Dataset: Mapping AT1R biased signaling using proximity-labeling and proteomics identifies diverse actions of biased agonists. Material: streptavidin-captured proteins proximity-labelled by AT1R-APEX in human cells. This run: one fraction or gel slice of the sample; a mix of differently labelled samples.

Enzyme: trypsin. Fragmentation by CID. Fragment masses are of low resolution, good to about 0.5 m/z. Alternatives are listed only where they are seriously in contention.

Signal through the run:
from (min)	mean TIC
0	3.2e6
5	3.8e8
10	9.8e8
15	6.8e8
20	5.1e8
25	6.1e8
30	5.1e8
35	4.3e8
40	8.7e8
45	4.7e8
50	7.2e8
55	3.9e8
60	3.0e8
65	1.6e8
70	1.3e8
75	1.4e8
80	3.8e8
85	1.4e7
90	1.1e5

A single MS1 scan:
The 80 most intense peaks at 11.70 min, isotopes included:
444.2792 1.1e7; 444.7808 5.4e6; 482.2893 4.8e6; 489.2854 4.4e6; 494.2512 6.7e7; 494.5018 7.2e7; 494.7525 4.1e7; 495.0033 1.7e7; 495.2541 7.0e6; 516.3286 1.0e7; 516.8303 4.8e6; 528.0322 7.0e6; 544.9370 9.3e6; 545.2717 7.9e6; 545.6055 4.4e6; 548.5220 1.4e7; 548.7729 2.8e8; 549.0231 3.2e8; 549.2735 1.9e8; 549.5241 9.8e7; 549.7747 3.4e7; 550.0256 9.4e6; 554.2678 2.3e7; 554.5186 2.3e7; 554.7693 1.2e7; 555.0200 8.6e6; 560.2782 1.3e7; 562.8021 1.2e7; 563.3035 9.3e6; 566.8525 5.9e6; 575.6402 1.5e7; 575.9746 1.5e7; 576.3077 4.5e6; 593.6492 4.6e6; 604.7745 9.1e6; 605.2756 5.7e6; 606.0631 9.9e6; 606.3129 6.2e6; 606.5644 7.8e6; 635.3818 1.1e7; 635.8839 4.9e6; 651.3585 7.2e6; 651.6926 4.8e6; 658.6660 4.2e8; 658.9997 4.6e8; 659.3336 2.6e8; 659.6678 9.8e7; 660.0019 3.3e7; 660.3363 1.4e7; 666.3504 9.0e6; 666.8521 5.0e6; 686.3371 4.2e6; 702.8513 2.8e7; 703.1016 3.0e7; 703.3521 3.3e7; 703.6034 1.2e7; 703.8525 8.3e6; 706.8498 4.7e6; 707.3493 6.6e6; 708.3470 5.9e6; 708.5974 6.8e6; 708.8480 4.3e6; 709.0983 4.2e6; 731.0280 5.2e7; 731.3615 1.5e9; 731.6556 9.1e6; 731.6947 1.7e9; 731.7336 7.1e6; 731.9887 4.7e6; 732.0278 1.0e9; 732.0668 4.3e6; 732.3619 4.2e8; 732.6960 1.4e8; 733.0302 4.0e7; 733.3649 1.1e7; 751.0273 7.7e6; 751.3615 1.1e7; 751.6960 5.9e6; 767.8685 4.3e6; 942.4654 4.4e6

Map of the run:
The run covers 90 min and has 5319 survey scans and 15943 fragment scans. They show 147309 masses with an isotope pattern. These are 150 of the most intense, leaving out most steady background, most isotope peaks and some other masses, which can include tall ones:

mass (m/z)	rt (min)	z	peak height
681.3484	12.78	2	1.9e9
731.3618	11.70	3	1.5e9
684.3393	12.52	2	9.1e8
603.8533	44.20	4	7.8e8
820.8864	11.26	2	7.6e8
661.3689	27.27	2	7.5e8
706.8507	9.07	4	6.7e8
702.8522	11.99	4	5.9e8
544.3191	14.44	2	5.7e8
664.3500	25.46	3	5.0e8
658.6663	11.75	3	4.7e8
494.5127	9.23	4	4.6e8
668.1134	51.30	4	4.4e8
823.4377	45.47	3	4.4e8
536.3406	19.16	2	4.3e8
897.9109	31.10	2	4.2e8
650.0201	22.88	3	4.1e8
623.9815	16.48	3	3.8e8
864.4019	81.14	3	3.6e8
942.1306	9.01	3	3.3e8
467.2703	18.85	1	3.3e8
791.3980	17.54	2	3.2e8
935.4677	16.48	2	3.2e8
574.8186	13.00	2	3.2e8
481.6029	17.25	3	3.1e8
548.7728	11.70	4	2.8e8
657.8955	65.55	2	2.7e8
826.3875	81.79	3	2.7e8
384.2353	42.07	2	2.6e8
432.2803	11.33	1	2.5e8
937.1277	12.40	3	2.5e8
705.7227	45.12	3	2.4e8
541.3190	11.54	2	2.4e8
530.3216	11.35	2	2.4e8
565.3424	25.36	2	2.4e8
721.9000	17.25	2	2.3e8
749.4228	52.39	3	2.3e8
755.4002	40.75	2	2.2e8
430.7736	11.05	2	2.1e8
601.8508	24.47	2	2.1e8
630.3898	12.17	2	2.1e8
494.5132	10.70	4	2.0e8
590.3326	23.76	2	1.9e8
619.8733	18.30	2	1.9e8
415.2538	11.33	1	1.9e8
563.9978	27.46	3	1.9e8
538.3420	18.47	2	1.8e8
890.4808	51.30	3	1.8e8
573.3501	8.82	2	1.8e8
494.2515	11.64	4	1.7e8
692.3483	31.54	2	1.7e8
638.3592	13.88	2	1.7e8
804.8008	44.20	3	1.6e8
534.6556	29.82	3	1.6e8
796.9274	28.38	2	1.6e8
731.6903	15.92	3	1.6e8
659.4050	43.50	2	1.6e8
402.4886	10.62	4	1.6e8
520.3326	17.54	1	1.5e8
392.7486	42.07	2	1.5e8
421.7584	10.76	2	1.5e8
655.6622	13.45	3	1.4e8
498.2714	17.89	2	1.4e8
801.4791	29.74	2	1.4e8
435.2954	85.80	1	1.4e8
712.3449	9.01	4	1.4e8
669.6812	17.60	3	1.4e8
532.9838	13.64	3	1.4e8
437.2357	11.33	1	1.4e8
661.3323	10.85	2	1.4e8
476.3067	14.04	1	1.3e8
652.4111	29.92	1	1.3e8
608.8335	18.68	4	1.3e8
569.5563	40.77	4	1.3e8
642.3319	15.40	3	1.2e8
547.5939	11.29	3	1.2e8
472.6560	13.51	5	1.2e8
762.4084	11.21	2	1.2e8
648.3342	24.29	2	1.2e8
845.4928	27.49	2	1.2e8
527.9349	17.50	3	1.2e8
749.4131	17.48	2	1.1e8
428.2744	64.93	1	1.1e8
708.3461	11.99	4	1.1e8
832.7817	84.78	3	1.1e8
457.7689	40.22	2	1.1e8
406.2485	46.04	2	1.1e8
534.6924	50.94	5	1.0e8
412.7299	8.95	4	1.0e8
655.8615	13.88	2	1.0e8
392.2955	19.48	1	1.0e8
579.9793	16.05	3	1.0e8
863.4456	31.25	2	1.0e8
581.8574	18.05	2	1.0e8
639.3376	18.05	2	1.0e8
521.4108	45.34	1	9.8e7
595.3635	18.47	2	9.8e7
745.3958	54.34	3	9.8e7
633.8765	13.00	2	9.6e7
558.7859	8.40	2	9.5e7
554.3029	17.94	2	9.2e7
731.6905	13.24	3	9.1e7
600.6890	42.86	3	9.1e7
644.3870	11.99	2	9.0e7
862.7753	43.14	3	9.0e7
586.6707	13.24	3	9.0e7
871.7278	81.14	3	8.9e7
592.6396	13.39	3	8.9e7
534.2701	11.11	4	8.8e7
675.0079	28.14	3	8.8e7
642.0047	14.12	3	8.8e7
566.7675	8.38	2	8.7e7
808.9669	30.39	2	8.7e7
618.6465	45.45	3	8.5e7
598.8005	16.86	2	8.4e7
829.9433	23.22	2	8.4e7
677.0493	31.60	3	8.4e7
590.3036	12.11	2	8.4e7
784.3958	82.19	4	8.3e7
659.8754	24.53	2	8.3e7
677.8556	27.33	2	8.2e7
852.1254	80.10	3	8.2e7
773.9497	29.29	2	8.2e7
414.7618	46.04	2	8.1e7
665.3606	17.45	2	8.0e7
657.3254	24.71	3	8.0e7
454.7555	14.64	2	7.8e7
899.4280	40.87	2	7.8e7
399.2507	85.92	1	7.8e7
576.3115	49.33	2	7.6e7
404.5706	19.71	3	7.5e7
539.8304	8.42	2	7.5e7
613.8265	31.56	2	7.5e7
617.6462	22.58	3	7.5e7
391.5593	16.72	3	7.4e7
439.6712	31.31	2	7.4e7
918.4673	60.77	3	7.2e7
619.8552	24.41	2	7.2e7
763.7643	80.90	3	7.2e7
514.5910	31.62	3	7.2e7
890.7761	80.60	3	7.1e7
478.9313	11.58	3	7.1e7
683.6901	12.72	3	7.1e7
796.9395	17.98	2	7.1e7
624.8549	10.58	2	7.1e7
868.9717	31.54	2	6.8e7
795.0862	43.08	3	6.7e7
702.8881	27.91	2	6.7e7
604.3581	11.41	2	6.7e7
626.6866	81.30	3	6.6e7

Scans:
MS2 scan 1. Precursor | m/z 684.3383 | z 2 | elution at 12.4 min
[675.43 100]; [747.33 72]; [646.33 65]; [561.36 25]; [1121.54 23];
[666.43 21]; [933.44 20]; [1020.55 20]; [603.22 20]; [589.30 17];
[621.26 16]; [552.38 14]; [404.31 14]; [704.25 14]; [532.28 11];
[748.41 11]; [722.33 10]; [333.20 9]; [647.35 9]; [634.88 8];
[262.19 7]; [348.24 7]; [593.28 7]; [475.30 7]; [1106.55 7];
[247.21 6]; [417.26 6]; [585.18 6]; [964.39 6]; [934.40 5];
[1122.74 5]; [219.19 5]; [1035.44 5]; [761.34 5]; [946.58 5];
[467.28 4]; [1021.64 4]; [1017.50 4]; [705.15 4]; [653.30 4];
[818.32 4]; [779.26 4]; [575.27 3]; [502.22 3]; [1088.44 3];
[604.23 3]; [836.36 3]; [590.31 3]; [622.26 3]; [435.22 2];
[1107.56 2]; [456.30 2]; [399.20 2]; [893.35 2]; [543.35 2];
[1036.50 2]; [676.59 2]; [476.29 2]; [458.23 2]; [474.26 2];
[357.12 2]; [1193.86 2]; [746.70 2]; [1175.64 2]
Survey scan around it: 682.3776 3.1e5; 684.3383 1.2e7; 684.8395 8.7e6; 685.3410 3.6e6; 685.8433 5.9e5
Peak assignments: a2 at 219.19, b2 at 247.21, y2 at 262.19, y3 at 333.20, b3 at 348.24, y4 at 404.31, b4-H2O at 417.26, b4 at 435.22, y5-NH3 at 458.23, y10 2+ at 467.28, y5 at 475.30, y5 13C at 476.29, y6 at 532.28, y12-H2O 2+ at 552.38, y12 2+ at 561.36, y7 at 589.30, y7 13C at 590.31, a5 at 593.28, b5-H2O at 603.22, b5 at 621.26, b5 13C at 622.26, y13 2+ at 634.88, y8 at 646.33, y8 13C at 647.35, precursor-H2O 2+ at 675.43, b6-H2O at 704.25, b6-H2O 13C at 705.15, b6 at 722.33, y9 at 747.33, y9 13C at 748.41, b7-H2O at 761.34, b7 at 779.26, b8-H2O at 818.32, b8 at 836.36, b9 at 893.35, y10 at 933.44, y10 13C at 934.40, b10-H2O at 946.58, b10 at 964.39, b11-H2O at 1017.50, y11 at 1020.55, y11 13C at 1021.64, b11 at 1035.44, b11 13C at 1036.50, b12-H2O at 1088.44, b12 at 1106.55, b12 13C at 1107.56, y12 at 1121.54, b13-H2O at 1175.64
Best hit: VFTSWTGGGAAASR
Match probability: 99%
Source protein: Protease 1 (P15636, Achromobacter lyticus), a common contaminant

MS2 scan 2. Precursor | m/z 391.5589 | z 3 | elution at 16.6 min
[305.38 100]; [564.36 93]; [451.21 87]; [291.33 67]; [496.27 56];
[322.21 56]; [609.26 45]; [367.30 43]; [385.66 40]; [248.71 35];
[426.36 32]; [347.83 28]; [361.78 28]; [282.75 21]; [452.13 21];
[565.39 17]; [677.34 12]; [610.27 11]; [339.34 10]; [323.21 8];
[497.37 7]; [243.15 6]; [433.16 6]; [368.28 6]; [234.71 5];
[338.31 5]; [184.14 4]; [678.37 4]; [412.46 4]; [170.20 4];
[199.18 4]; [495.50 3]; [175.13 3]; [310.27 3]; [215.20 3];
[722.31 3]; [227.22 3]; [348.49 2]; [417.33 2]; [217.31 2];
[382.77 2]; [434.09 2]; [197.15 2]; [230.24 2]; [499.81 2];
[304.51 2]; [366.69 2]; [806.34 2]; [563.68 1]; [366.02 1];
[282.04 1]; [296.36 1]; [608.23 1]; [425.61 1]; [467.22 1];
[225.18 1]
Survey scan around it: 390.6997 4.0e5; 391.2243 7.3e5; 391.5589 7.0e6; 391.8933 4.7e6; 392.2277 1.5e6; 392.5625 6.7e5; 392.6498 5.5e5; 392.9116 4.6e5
Peak assignments: y1 at 175.13, b1 2+ at 184.14, b2 2+ at 248.71, y4 2+ at 282.75, b3 2+ at 305.38, y2 at 322.21, y5 2+ at 339.34, b4 2+ at 361.78, b1 at 367.30, b1 13C at 368.28, precursor-H2O 3+ at 385.66, b5-H2O 2+ at 417.33, b5 2+ at 426.36, y3-H2O at 433.16, y3-H2O 13C at 434.09, y3 at 451.21, y3 13C at 452.13, b2 at 496.27, b2 13C at 497.37, y4 at 564.36, y4 13C at 565.39, b3 at 609.26, b3 13C at 610.27, y5 at 677.34, y5 13C at 678.37, b4 at 722.31
Best hit: (+229.16)-HELIEFR
Match probability: 99%
Source protein: Clathrin heavy chain 1 (CLTC, Q00610)

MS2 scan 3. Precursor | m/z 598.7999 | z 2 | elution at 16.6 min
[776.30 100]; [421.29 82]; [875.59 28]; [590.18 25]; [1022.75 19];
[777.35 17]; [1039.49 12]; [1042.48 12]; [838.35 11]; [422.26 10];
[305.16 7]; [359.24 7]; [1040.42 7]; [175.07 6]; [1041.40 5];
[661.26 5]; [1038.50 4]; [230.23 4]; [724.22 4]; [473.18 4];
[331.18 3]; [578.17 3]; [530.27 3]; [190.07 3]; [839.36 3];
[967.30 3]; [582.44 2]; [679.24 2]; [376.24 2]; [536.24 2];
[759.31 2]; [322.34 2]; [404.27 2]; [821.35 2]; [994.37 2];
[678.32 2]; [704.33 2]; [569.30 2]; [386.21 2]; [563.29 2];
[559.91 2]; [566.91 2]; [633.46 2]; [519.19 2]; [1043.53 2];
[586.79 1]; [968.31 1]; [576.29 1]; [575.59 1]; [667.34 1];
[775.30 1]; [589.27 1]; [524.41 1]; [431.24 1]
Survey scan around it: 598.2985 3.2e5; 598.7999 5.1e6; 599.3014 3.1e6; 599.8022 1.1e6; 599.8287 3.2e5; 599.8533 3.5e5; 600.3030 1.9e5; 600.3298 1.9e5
Peak assignments: y1 at 175.07, y2-NH3 at 305.16, a1 at 331.18, b1 at 359.24, y3-NH3 at 404.27, y3 at 421.29, y3 13C at 422.26, b2 at 473.18, b3 at 530.27, y4 at 536.24, b4 at 661.26, y6 at 724.22, b5-NH3 at 759.31, b5 at 776.30, b5 13C at 777.35, y7-NH3 at 821.35, y7 at 838.35, y7 13C at 839.36, a7 at 994.37
Best hit: (+229.16)-ENGMDVFR
Match probability: 99%
Source protein: Pyruvate carboxylase, mitochondrial (PC, P11498)

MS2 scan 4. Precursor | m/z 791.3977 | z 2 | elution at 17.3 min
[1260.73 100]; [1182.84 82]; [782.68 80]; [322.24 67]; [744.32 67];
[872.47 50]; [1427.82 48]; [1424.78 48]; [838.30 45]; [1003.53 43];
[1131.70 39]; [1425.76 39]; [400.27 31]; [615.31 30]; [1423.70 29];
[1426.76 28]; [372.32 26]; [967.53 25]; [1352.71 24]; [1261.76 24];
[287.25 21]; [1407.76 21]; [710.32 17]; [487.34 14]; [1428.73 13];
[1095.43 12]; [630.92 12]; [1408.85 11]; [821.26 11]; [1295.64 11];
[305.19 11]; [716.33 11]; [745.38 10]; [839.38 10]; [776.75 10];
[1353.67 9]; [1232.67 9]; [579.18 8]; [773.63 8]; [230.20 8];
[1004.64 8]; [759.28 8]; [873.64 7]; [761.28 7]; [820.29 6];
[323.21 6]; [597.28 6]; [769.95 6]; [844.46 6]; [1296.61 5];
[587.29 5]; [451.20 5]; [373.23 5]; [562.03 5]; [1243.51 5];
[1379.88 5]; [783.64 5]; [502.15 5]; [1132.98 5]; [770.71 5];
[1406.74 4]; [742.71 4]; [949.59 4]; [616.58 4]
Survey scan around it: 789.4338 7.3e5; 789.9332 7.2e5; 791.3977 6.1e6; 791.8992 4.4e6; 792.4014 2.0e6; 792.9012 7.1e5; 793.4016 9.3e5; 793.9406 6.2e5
Peak assignments: b1 at 287.25, y2-NH3 at 305.19, y2 at 322.24, a2 at 372.32, b2 at 400.27, y3 at 451.20, b3 at 487.34, y4 at 579.18, a4 at 587.29, b4-H2O at 597.28, b4 at 615.31, y5 at 710.32, b5 at 744.32, b5 13C at 745.38, precursor-H2O 2+ at 782.68, y6-H2O at 820.29, y6-NH3 at 821.26, y6 at 838.30, y6 13C at 839.38, a6 at 844.46, b6 at 872.47, b6 13C at 873.64, y7-H2O at 949.59, y7 at 967.53, b7 at 1003.53, b7 13C at 1004.64, y8 at 1095.43, b8 at 1131.70, y9 at 1182.84, a9 at 1232.67, b9-NH3 at 1243.51, b9 at 1260.73, b9 13C at 1261.76, y10 at 1295.64, y10 13C at 1296.61, b10 at 1407.76, b10 13C at 1408.85
Best hit: (+229.16)-GISQEQMQEFR
Match probability: 99%
Source protein: Alpha-actinin-4 (ACTN4, O43707)

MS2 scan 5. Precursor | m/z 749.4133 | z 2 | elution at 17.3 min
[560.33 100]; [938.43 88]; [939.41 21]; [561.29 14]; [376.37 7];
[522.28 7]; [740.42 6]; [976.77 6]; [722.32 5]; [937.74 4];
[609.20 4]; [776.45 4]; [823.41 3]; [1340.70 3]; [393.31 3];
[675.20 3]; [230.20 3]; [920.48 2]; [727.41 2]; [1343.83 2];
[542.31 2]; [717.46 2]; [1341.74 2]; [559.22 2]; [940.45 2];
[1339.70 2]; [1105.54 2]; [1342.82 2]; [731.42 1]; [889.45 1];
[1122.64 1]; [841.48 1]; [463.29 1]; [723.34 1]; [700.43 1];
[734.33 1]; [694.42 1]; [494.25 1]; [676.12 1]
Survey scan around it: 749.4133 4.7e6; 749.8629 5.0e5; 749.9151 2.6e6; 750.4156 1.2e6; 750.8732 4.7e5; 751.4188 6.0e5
Peak assignments: y1 at 376.37, b1 at 393.31, y2 at 463.29, a2 at 494.25, b2 at 522.28, y3-H2O at 542.31, y3 at 560.33, y3 13C at 561.29, b3 at 609.20, b4 at 722.32, b4 13C at 723.34, precursor-H2O 2+ at 740.42, y5 at 776.45, b5 at 823.41, b6-H2O at 920.48, b6 at 938.43, b6 13C at 939.41
Best hit: (+229.16)-YESLTDPSK(+229.16)
Match probability: 99%
Source protein: Heat shock protein HSP 90-alpha (HSP90AA1, P07900) (or a close relative)

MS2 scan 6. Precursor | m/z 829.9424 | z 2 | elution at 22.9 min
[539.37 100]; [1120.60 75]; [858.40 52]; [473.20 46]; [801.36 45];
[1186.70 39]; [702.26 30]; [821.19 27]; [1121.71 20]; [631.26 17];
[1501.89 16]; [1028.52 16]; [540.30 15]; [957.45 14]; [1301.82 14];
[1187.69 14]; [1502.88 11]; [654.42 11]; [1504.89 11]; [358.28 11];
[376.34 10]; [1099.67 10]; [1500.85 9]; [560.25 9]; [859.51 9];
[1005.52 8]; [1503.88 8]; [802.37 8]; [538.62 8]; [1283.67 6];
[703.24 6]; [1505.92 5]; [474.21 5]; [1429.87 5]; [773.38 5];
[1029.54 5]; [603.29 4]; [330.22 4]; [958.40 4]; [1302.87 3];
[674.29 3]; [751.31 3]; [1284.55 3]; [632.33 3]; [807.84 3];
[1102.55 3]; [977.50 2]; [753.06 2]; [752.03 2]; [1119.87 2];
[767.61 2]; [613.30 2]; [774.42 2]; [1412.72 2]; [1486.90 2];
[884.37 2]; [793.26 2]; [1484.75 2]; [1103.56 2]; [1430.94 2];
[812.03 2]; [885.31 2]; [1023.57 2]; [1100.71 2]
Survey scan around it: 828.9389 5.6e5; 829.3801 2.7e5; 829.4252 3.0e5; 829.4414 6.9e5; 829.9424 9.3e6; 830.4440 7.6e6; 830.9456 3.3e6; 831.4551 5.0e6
Peak assignments: a1 at 330.22, b1 at 358.28, y1 at 376.34, b2 at 473.20, b2 13C at 474.21, y2 at 539.37, y2 13C at 540.30, b3 at 560.25, a4 at 603.29, b4-H2O at 613.30, b4 at 631.26, b4 13C at 632.33, y3 at 654.42, a5 at 674.29, b5 at 702.26, b5 13C at 703.24, a6 at 773.38, y4 or b6 at 801.36, precursor-H2O 2+ at 821.19, y5 at 858.40, y5 13C at 859.51, y6 at 957.45, y6 13C at 958.40, a8 at 977.50, b8 at 1005.52, y7 at 1028.52, y7 13C at 1029.54, y8 at 1099.67, y8 13C at 1100.71, b9-H2O at 1102.55, b9 at 1120.60, b9 13C at 1121.71, y9 at 1186.70, y9 13C at 1187.69, y10 at 1301.82, y10 13C at 1302.87
Best hit: (+229.16)-QDSAAVGFDYK(+229.16)
Match probability: 99%
Source protein: Src substrate cortactin (CTTN, Q14247)

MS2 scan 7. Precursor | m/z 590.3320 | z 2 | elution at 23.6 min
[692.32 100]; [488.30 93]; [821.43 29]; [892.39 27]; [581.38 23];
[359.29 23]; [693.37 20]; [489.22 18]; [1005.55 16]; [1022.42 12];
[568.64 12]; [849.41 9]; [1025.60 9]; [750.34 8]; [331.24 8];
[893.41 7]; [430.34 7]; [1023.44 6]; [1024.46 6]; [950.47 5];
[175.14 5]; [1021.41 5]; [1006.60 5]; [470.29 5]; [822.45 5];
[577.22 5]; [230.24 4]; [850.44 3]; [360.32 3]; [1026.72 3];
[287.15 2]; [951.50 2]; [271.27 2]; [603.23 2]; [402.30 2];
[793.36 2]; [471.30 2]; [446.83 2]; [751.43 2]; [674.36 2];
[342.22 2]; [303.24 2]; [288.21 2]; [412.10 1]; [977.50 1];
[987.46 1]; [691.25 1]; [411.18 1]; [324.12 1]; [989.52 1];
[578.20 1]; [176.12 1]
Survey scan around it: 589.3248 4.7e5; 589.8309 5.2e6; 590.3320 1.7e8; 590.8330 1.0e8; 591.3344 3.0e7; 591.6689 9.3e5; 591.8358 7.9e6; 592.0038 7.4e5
Peak assignments: y1 at 175.14, y2-NH3 at 271.27, a1 at 303.24, b1 at 331.24, y3 at 359.29, y3 13C at 360.32, a2 at 402.30, b2 at 430.34, y4-H2O at 470.29, y4 at 488.30, y4 13C at 489.22, b3 at 577.22, b3 13C at 578.20, precursor-H2O 2+ at 581.38, y5 at 603.23, b4-H2O at 674.36, b4 at 692.32, b4 13C at 693.37, y6 at 750.34, y6 13C at 751.43, b5 at 821.43, b5 13C at 822.45, y7 at 849.41, y7 13C at 850.44, b6 at 892.39, b6 13C at 893.41, b7 at 1005.55, b7 13C at 1006.60
Best hit: (+229.16)-TVFDEAIR
Match probability: 99%
Source protein: Ras-related C3 botulinum toxin substrate 1 (RAC1, P63000) (or a close relative)

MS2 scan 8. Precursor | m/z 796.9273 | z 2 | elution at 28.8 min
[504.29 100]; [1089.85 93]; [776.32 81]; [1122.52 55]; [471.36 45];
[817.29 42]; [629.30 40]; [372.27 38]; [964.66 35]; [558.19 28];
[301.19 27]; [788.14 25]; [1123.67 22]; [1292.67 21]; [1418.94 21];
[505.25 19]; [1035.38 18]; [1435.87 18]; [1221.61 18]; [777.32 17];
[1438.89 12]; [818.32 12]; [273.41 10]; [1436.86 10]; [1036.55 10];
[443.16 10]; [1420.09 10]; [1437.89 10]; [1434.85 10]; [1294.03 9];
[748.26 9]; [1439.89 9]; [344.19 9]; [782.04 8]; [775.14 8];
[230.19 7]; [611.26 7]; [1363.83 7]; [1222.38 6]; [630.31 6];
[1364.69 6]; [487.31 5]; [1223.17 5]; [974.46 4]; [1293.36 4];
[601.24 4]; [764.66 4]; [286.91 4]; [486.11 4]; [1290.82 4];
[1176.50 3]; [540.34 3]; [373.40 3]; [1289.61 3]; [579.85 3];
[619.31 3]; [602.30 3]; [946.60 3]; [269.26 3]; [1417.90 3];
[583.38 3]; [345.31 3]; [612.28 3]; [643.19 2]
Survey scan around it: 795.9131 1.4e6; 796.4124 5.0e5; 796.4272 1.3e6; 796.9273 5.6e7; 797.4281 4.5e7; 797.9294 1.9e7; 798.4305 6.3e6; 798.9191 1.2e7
Peak assignments: a1 at 273.41, b1 at 301.19, a2 at 344.19, b2 at 372.27, b2 13C at 373.40, a3 at 443.16, b3 at 471.36, y4-NH3 at 487.31, y4 at 504.29, y4 13C at 505.25, b4-H2O at 540.34, b4 at 558.19, y5 at 619.31, b5 at 629.30, b5 13C at 630.31, b6 at 776.32, b6 13C at 777.32, precursor-H2O 2+ at 788.14, y7 at 817.29, y7 13C at 818.32, y8 at 964.66, b8 at 974.46, y9 at 1035.38, y9 13C at 1036.55, b9 at 1089.85, y10 at 1122.52, y10 13C at 1123.67, b10 at 1176.50, y11 at 1221.61, b11 at 1289.61, y12 at 1292.67, b12 at 1418.94, b12 13C at 1420.09
Best hit: (+229.16)-AAVSAFPTDSLER
Match probability: 99%
Source protein: Insulin receptor substrate 4 (IRS4, O14654)

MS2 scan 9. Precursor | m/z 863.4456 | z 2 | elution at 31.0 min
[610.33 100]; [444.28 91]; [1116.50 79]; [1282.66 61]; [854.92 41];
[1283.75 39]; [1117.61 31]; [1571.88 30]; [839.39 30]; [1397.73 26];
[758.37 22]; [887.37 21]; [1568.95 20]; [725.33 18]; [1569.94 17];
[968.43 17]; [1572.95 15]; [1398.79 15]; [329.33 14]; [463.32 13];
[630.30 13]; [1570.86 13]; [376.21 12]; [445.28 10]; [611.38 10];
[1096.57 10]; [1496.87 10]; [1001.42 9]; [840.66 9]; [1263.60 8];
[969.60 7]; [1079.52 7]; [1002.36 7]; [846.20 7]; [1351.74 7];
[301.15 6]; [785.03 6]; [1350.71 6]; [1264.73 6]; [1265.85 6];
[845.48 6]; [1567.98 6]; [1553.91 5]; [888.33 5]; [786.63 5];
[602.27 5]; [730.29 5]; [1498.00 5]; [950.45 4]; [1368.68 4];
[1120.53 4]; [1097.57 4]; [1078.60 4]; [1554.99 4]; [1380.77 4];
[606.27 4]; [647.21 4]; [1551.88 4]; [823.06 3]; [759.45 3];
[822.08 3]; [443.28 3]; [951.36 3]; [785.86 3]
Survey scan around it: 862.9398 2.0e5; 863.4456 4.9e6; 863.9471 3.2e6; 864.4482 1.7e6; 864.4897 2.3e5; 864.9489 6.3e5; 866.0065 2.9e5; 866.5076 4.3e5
Peak assignments: a1 at 301.15, b1 at 329.33, y1 at 376.21, b2 at 444.28, y2 at 463.32, a3 at 602.27, y3 at 610.33, y3 13C at 611.38, b3 at 630.30, y4 at 725.33, a4 at 730.29, b4 at 758.37, b4 13C at 759.45, y5 at 839.39, b5 at 887.37, b5 13C at 888.33, y6-H2O at 950.45, y6 at 968.43, y6 13C at 969.60, b6 at 1001.42, b6 13C at 1002.36, y7-H2O at 1078.60, y7-NH3 at 1079.52, y7 at 1096.57, y7 13C at 1097.57, b7 at 1116.50, b7 13C at 1117.61, b8 at 1263.60, b8 13C at 1264.73, y8 at 1282.66, y8 13C at 1283.75, b9 at 1350.71, y9 at 1397.73, y9 13C at 1398.79
Best hit: (+229.16)-VDWQENDFSK(+229.16)
Match probability: 99%
Source protein: Acetyl-CoA carboxylase 1 (ACACA, Q13085)

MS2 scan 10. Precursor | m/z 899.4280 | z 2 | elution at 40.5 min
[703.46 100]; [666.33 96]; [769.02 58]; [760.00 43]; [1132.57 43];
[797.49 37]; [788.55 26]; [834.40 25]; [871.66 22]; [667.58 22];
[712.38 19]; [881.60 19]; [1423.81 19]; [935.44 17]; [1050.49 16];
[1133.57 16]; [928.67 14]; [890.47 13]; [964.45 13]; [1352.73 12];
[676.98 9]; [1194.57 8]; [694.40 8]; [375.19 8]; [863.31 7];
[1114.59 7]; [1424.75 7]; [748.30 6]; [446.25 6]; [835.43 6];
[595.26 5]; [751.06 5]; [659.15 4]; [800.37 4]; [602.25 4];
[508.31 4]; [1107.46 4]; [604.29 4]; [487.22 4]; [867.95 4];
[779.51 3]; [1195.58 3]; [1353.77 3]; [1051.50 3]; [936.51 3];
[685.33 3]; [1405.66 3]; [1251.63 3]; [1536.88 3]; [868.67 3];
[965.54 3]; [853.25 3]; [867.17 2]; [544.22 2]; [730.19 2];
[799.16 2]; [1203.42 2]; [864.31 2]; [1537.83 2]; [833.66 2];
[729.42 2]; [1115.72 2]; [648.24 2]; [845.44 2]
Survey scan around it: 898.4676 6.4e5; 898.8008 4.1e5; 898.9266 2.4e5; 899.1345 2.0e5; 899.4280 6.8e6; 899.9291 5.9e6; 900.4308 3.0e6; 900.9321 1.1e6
Peak assignments: y3 at 375.19, y4 at 446.25, b2 at 508.31, b3 at 595.26, y6 at 604.29, b4-H2O at 648.24, b4 at 666.33, y8 at 748.30, b6 at 834.40, b6 13C at 835.43, y9-H2O at 845.44, y9 at 863.31, y9 13C at 864.31, precursor-H2O 2+ at 890.47, b7 at 935.44, b7 13C at 936.51, y10 at 964.45, y10 13C at 965.54, b8 at 1050.49, b8 13C at 1051.50, b9 at 1107.46, y12-H2O at 1114.59, y12-H2O 13C at 1115.72, y12 at 1132.57, y12 13C at 1133.57, b10 at 1194.57, b10 13C at 1195.58, b11 at 1251.63, b12 at 1352.73, b12 13C at 1353.77, b13 at 1423.81, b13 13C at 1424.75, b14 at 1536.88, b14 13C at 1537.83
Best hit: (+229.16)-YDSAPATDGSGTALGW
Match probability: 99%
Source protein: Streptavidin (P22629, Streptomyces avidinii), a common contaminant

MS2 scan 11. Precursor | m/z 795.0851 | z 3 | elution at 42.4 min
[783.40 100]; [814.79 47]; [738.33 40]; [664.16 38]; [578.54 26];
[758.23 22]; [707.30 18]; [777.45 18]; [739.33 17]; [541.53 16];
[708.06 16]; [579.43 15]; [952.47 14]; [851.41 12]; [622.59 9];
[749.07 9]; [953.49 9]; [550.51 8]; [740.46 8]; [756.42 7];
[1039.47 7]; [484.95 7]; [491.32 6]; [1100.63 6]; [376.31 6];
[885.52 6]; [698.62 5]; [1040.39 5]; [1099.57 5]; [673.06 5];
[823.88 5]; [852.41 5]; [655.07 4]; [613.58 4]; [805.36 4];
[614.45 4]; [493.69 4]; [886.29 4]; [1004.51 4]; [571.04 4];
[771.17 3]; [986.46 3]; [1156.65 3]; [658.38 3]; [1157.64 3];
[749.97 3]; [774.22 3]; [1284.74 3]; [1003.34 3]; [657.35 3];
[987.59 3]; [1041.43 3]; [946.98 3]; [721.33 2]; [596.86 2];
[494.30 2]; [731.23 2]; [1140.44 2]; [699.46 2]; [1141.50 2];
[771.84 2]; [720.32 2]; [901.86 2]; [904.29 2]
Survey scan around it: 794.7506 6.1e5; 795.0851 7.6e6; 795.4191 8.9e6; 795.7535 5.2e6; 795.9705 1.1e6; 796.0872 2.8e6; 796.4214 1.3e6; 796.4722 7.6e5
Peak assignments: y1 at 376.31, y2 at 491.32, b8 2+ at 550.51, b10 2+ at 622.59, b4 at 657.35, b11-H2O 2+ at 664.16, b12-H2O 2+ at 707.30, y4-H2O at 720.32, y4-NH3 at 721.33, y4 at 738.33, y4 13C at 739.33, b5 at 756.42, y13 2+ at 814.79, y5 at 851.41, y5 13C at 852.41, b6 at 885.52, b16 2+ at 946.98, y6 at 952.47, y6 13C at 953.49, b7 at 986.46, b7 13C at 987.59, b17 2+ at 1004.51, y7 at 1039.47, y7 13C at 1040.39, b8 at 1099.57, b9 at 1156.65, y10 at 1284.74
Best hit: (+229.16)-NLEAVETLGSTSTIC(+57.02)SDK(+229.16)
Match probability: 99%
Source protein: Sodium/potassium-transporting ATPase subunit alpha-1 (ATP1A1, P05023) (or a close relative)

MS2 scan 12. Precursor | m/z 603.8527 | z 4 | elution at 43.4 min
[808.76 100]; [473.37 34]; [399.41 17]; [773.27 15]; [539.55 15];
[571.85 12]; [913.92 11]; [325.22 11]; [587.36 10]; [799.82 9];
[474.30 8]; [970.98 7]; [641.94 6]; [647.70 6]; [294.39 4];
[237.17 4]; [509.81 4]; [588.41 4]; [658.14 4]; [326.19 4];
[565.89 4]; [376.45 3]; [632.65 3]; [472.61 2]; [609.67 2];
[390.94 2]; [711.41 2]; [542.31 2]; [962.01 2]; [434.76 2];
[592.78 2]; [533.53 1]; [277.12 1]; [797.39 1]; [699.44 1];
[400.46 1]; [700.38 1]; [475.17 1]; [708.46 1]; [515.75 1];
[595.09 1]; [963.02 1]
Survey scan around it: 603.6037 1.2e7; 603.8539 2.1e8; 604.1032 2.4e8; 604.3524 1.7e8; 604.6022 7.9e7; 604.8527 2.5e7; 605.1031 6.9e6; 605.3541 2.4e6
Peak assignments: y2 2+ at 237.17, y3 2+ at 294.39, y1 at 376.45, y5 2+ at 399.41, y2 at 473.37, y2 13C at 474.30, y3 at 587.36, y3 13C at 588.41, b10 2+ at 658.14, b12 2+ at 773.27, b13-H2O 2+ at 799.82, b13 2+ at 808.76, b15 2+ at 913.92
Best hit: (+229.16)-VAPEEHPVLLTEAPLNPK(+229.16)
Match probability: 60%
Could also be: (+229.16)-VAPDEHPILLTEAPLNPK(+229.16), 40%
Source protein: Actin, cytoplasmic 2 (ACTG1, P63261) (or a close relative), if the peptide is right

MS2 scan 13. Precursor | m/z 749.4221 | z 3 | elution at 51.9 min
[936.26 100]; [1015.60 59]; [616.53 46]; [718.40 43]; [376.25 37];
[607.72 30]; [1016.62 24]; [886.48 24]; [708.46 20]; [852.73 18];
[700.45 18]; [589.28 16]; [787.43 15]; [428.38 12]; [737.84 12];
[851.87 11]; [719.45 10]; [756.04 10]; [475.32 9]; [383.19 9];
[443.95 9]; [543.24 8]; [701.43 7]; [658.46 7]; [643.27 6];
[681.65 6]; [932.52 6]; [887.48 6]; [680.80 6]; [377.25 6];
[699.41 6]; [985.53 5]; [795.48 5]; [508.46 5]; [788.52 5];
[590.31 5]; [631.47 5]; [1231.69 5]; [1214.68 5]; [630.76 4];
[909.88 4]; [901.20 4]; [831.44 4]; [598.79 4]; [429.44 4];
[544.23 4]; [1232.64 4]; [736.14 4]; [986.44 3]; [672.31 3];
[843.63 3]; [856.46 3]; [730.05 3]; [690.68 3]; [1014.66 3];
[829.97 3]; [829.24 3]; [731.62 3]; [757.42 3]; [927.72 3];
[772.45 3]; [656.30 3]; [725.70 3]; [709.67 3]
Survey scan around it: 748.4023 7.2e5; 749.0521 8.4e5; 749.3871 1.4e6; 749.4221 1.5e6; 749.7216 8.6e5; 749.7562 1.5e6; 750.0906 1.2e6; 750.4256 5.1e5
Peak assignments: y1 at 376.25, y1 13C at 377.25, b6 2+ at 443.95, y2 at 475.32, y3 at 589.28, y3 13C at 590.31, y9 2+ at 616.53, b4 at 658.46, y10 2+ at 680.80, y4-H2O at 700.45, b11 2+ at 708.46, y4 at 718.40, y4 13C at 719.45, b12-H2O 2+ at 756.04, b5 at 787.43, b5 13C at 788.52, y5 at 831.44, y13 2+ at 851.87, b6 or b14 2+ at 886.48, y6 at 932.52, b15 2+ at 936.26, b7 at 1015.60, b7 13C at 1016.62, y9 at 1231.69, y9 13C at 1232.64
Best hit: (+229.16)-TITLEVEPSDTIENVK(+229.16)
Match probability: 99%
Source protein: Ubiquitin-ribosomal protein eS31 fusion protein (RPS27A, P62979) (or a close relative)

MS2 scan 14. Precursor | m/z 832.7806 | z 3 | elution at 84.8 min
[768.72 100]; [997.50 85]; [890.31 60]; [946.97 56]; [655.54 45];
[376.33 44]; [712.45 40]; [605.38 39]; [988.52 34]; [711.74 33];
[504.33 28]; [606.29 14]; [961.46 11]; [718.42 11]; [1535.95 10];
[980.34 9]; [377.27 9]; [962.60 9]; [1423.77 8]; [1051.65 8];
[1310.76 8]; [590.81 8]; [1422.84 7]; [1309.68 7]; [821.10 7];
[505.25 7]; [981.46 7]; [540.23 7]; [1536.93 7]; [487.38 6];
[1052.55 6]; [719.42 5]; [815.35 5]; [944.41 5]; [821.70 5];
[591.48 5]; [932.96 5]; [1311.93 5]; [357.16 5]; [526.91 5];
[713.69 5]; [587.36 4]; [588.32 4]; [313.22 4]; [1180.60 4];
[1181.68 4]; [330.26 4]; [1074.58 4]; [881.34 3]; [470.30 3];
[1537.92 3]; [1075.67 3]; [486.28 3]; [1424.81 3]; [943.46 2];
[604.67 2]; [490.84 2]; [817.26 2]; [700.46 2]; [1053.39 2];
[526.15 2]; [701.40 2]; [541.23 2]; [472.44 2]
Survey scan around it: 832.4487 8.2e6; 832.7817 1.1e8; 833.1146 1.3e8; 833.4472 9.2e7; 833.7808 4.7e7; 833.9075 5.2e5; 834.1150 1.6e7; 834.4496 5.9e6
Peak assignments: y1 at 376.33, y2-H2O at 486.28, y2-NH3 at 487.38, y2 at 504.33, y2 13C at 505.25, b2 at 540.23, b2 13C at 541.23, y3-H2O at 587.36, b8 2+ at 590.81, y3 at 605.38, y3 13C at 606.29, b9 2+ at 655.54, y4-H2O at 700.46, b10 2+ at 711.74, y4 at 718.42, y4 13C at 719.42, b11 2+ at 768.72, b13 2+ at 890.31, b14 2+ at 946.97, y6 at 961.46, y6 13C at 962.60, b6 at 980.34, b6 13C at 981.46, b15 2+ at 997.50, b7 at 1051.65, b7 13C at 1052.55, y7 at 1074.58, y7 13C at 1075.67, b8 at 1180.60, b9 at 1309.68, b10 at 1422.84, b11 at 1535.95, b11 13C at 1536.93
Best hit: (+229.16)-FYPEDVAEELIQDITQK(+229.16)
Match probability: 99%
Source protein: Ezrin (EZR, P15311)

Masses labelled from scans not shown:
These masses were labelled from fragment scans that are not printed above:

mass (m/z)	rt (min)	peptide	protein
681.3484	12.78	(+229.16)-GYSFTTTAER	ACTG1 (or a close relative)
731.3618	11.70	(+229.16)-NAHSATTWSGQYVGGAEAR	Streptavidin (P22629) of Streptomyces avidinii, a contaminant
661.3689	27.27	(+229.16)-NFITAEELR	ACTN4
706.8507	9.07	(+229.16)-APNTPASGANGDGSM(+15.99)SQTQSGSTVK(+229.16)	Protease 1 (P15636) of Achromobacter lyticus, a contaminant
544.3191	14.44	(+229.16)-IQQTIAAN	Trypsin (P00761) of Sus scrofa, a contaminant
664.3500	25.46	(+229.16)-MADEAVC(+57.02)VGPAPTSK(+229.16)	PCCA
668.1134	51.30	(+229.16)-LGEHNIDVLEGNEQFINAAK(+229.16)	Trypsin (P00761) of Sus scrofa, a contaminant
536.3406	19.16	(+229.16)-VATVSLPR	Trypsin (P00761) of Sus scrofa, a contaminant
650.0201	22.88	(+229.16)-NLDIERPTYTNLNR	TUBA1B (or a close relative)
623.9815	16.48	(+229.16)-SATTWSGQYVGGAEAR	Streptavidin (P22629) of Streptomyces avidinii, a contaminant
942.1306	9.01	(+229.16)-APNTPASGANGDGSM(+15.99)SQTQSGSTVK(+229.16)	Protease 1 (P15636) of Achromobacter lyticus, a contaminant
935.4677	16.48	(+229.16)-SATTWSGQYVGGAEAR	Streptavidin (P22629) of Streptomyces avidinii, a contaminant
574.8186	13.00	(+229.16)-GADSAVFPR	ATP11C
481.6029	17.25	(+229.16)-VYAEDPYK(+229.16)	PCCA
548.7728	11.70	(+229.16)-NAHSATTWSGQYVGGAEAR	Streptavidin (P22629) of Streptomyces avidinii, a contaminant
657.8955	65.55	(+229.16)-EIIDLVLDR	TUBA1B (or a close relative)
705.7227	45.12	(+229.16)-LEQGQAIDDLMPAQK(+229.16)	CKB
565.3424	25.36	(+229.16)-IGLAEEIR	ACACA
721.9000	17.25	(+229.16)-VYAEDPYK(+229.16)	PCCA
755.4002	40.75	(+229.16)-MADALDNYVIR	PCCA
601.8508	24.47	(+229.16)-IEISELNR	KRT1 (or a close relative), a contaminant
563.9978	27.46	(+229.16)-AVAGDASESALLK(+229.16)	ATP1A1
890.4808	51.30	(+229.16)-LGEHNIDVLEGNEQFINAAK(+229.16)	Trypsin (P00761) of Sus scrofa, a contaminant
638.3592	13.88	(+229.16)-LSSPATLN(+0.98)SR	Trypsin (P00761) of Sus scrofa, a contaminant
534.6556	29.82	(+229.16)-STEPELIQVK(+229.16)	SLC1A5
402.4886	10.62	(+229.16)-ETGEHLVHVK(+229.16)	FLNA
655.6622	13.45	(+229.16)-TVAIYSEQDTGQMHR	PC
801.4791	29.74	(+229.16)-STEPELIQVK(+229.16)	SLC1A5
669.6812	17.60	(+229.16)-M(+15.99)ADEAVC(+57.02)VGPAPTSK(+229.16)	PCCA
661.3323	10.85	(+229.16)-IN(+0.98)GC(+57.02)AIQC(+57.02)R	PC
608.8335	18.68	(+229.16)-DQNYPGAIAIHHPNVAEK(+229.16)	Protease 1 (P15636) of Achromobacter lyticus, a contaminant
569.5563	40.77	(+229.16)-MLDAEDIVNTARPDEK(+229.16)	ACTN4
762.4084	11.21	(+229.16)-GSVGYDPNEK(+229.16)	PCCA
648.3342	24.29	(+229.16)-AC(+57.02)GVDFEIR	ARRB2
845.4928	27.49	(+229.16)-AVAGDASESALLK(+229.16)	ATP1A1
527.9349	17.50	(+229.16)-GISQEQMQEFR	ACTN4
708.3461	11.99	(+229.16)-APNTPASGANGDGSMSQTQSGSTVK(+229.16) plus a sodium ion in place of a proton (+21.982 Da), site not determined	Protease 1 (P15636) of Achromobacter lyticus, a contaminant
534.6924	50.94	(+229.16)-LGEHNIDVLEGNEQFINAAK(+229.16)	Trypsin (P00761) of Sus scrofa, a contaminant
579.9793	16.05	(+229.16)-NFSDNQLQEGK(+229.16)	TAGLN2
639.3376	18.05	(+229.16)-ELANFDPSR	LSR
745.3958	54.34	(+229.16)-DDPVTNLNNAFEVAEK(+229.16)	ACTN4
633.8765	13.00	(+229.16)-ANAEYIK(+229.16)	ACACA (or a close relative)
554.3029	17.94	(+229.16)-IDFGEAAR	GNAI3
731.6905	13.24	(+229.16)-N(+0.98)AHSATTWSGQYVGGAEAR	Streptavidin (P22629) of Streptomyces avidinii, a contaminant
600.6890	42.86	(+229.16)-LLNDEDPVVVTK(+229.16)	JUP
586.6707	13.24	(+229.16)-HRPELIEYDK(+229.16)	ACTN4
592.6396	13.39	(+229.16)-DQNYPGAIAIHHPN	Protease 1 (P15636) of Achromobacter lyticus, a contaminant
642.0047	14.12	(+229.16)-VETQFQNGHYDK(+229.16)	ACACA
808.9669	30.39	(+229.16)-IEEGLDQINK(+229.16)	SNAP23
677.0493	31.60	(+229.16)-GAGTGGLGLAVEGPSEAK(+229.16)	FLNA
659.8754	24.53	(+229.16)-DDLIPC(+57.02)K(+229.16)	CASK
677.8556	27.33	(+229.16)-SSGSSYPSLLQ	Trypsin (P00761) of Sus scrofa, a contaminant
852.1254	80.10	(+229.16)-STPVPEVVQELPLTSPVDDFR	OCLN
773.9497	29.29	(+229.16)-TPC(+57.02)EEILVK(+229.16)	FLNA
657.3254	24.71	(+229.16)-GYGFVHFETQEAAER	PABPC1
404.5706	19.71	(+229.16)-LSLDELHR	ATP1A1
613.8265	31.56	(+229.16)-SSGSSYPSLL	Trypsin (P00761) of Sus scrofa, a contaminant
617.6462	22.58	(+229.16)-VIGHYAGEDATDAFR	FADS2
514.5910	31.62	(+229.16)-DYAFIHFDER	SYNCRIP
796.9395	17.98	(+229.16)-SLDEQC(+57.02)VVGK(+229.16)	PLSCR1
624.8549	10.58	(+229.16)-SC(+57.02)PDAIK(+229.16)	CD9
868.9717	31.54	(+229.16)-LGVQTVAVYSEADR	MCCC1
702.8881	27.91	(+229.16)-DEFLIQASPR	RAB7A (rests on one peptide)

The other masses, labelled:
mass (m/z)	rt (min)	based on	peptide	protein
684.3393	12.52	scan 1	VFTSWTGGGAAASR	Protease 1 (P15636) of Achromobacter lyticus, a contaminant
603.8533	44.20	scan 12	(+229.16)-VAPEEHPVLLTEAPLNPK(+229.16) (uncertain)	ACTG1 (or a close relative), if the peptide is right
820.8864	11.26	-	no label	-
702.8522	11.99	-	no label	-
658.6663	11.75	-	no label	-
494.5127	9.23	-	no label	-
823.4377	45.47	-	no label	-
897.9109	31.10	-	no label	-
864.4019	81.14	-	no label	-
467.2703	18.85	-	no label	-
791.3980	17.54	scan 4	(+229.16)-GISQEQMQEFR	ACTN4
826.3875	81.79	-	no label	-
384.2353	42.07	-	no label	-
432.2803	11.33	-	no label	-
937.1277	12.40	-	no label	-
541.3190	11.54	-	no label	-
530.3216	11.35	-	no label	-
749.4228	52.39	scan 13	(+229.16)-TITLEVEPSDTIENVK(+229.16)	RPS27A (or a close relative)
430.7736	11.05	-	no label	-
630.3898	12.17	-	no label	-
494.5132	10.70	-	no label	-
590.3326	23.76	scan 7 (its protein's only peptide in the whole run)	(+229.16)-TVFDEAIR	RAC1 (or a close relative) (rests on one peptide)
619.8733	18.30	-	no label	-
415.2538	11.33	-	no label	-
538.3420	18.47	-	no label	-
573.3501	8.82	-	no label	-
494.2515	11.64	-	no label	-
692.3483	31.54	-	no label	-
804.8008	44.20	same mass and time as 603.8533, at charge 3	(+229.16)-VAPEEHPVLLTEAPLNPK(+229.16) (uncertain)	ACTG1 (or a close relative), if the peptide is right
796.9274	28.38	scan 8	(+229.16)-AAVSAFPTDSLER	IRS4
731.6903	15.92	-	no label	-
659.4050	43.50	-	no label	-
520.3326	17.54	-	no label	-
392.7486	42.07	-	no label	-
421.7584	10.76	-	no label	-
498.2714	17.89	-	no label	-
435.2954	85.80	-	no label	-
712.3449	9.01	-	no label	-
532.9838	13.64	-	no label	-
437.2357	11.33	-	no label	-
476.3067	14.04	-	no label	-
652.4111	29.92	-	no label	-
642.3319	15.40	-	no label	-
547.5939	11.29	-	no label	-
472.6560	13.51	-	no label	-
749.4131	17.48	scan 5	(+229.16)-YESLTDPSK(+229.16)	HSP90AA1 (or a close relative)
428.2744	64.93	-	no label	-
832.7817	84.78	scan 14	(+229.16)-FYPEDVAEELIQDITQK(+229.16)	EZR
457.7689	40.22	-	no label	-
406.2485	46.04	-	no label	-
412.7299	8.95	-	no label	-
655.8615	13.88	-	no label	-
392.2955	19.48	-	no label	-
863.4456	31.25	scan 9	(+229.16)-VDWQENDFSK(+229.16)	ACACA
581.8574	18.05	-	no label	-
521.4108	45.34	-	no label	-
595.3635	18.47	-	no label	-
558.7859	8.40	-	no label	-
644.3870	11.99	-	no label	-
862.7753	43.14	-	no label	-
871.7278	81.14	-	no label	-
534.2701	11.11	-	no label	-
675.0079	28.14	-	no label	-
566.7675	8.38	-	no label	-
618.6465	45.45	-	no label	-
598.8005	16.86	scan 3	(+229.16)-ENGMDVFR	PC
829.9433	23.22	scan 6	(+229.16)-QDSAAVGFDYK(+229.16)	CTTN
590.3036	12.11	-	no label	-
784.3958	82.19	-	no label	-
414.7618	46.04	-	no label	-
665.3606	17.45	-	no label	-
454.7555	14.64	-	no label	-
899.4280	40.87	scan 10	(+229.16)-YDSAPATDGSGTALGW	Streptavidin (P22629) of Streptomyces avidinii, a contaminant
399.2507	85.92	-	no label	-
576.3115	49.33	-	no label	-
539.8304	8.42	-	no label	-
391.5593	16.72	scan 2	(+229.16)-HELIEFR	CLTC
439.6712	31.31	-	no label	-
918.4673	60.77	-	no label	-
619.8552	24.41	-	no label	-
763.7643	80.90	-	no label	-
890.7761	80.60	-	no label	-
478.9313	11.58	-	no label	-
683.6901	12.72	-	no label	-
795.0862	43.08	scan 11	(+229.16)-NLEAVETLGSTSTIC(+57.02)SDK(+229.16)	ATP1A1 (or a close relative)
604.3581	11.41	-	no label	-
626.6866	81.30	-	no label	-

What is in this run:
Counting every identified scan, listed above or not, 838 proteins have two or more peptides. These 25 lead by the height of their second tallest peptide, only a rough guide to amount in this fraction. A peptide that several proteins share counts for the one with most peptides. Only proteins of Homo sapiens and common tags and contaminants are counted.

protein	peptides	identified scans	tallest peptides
Actin, cytoplasmic 2 (ACTG1, P63261) (or a close relative)	36	64	1.9e9 7.8e8 2.2e8
Trypsin (P00761, Sus scrofa), a common contaminant	12	48	5.7e8 4.4e8 4.3e8
Streptavidin (P22629, Streptomyces avidinii), a common contaminant	16	43	1.5e9 3.8e8 7.8e7
Protease 1 (P15636, Achromobacter lyticus), a common contaminant	28	58	9.1e8 3.3e8 1.3e8
Alpha-actinin-4 (ACTN4, O43707)	47	124	7.5e8 3.2e8 1.4e8
Propionyl-CoA carboxylase alpha chain, mitochondrial (PCCA, P05165)	40	85	5.0e8 3.1e8 2.2e8
Tubulin alpha-1B chain (TUBA1B, P68363) (or a close relative)	16	30	4.1e8 2.7e8 4.9e7
Pyruvate carboxylase, mitochondrial (PC, P11498)	43	79	1.4e8 1.4e8 8.4e7
Heat shock 70 kDa protein 1A (HSPA1A, P0DMV8)	18	28	1.7e8 1.4e8 3.8e7
Acetyl-CoA carboxylase 1 (ACACA, Q13085)	50	72	2.4e8 1.0e8 9.6e7
Filamin-A (FLNA, P21333)	57	87	1.6e8 8.4e7 8.2e7
Ezrin (EZR, P15311)	18	25	1.1e8 7.7e7 4.8e7
Sodium/potassium-transporting ATPase subunit alpha-1 (ATP1A1, P05023)	19	51	1.9e8 7.5e7 6.7e7
Clathrin heavy chain 1 (CLTC, Q00610)	31	50	8.8e7 7.4e7 5.4e7
Keratin, type II cytoskeletal 1 (KRT1, P04264), a common contaminant	24	37	2.1e8 6.4e7 3.3e7
Synaptosomal-associated protein 23 (SNAP23, O00161)	9	17	8.7e7 6.1e7 3.1e7
Src substrate cortactin (CTTN, Q14247)	10	17	8.4e7 6.0e7 1.9e7
Band 4.1-like protein 2 (EPB41L2, O43491)	22	36	8.7e7 5.6e7 4.5e7
Catenin beta-1 (CTNNB1, P35222)	9	13	8.4e7 5.6e7 1.6e7
Heat shock protein HSP 90-alpha (HSP90AA1, P07900)	12	18	1.1e8 5.4e7 3.2e7
Ras GTPase-activating-like protein IQGAP1 (IQGAP1, P46940)	28	47	7.5e7 5.0e7 4.8e7
Lipolysis-stimulated lipoprotein receptor (LSR, Q86X29)	13	15	1.0e8 4.8e7 4.5e7
Insulin receptor substrate 4 (IRS4, O14654)	26	50	1.6e8 4.7e7 3.6e7
Neutral amino acid transporter B(0) (SLC1A5, Q15758)	10	16	1.6e8 4.7e7 4.7e7
Peripheral plasma membrane protein CASK (CASK, O14936)	16	20	8.3e7 4.4e7 2.6e7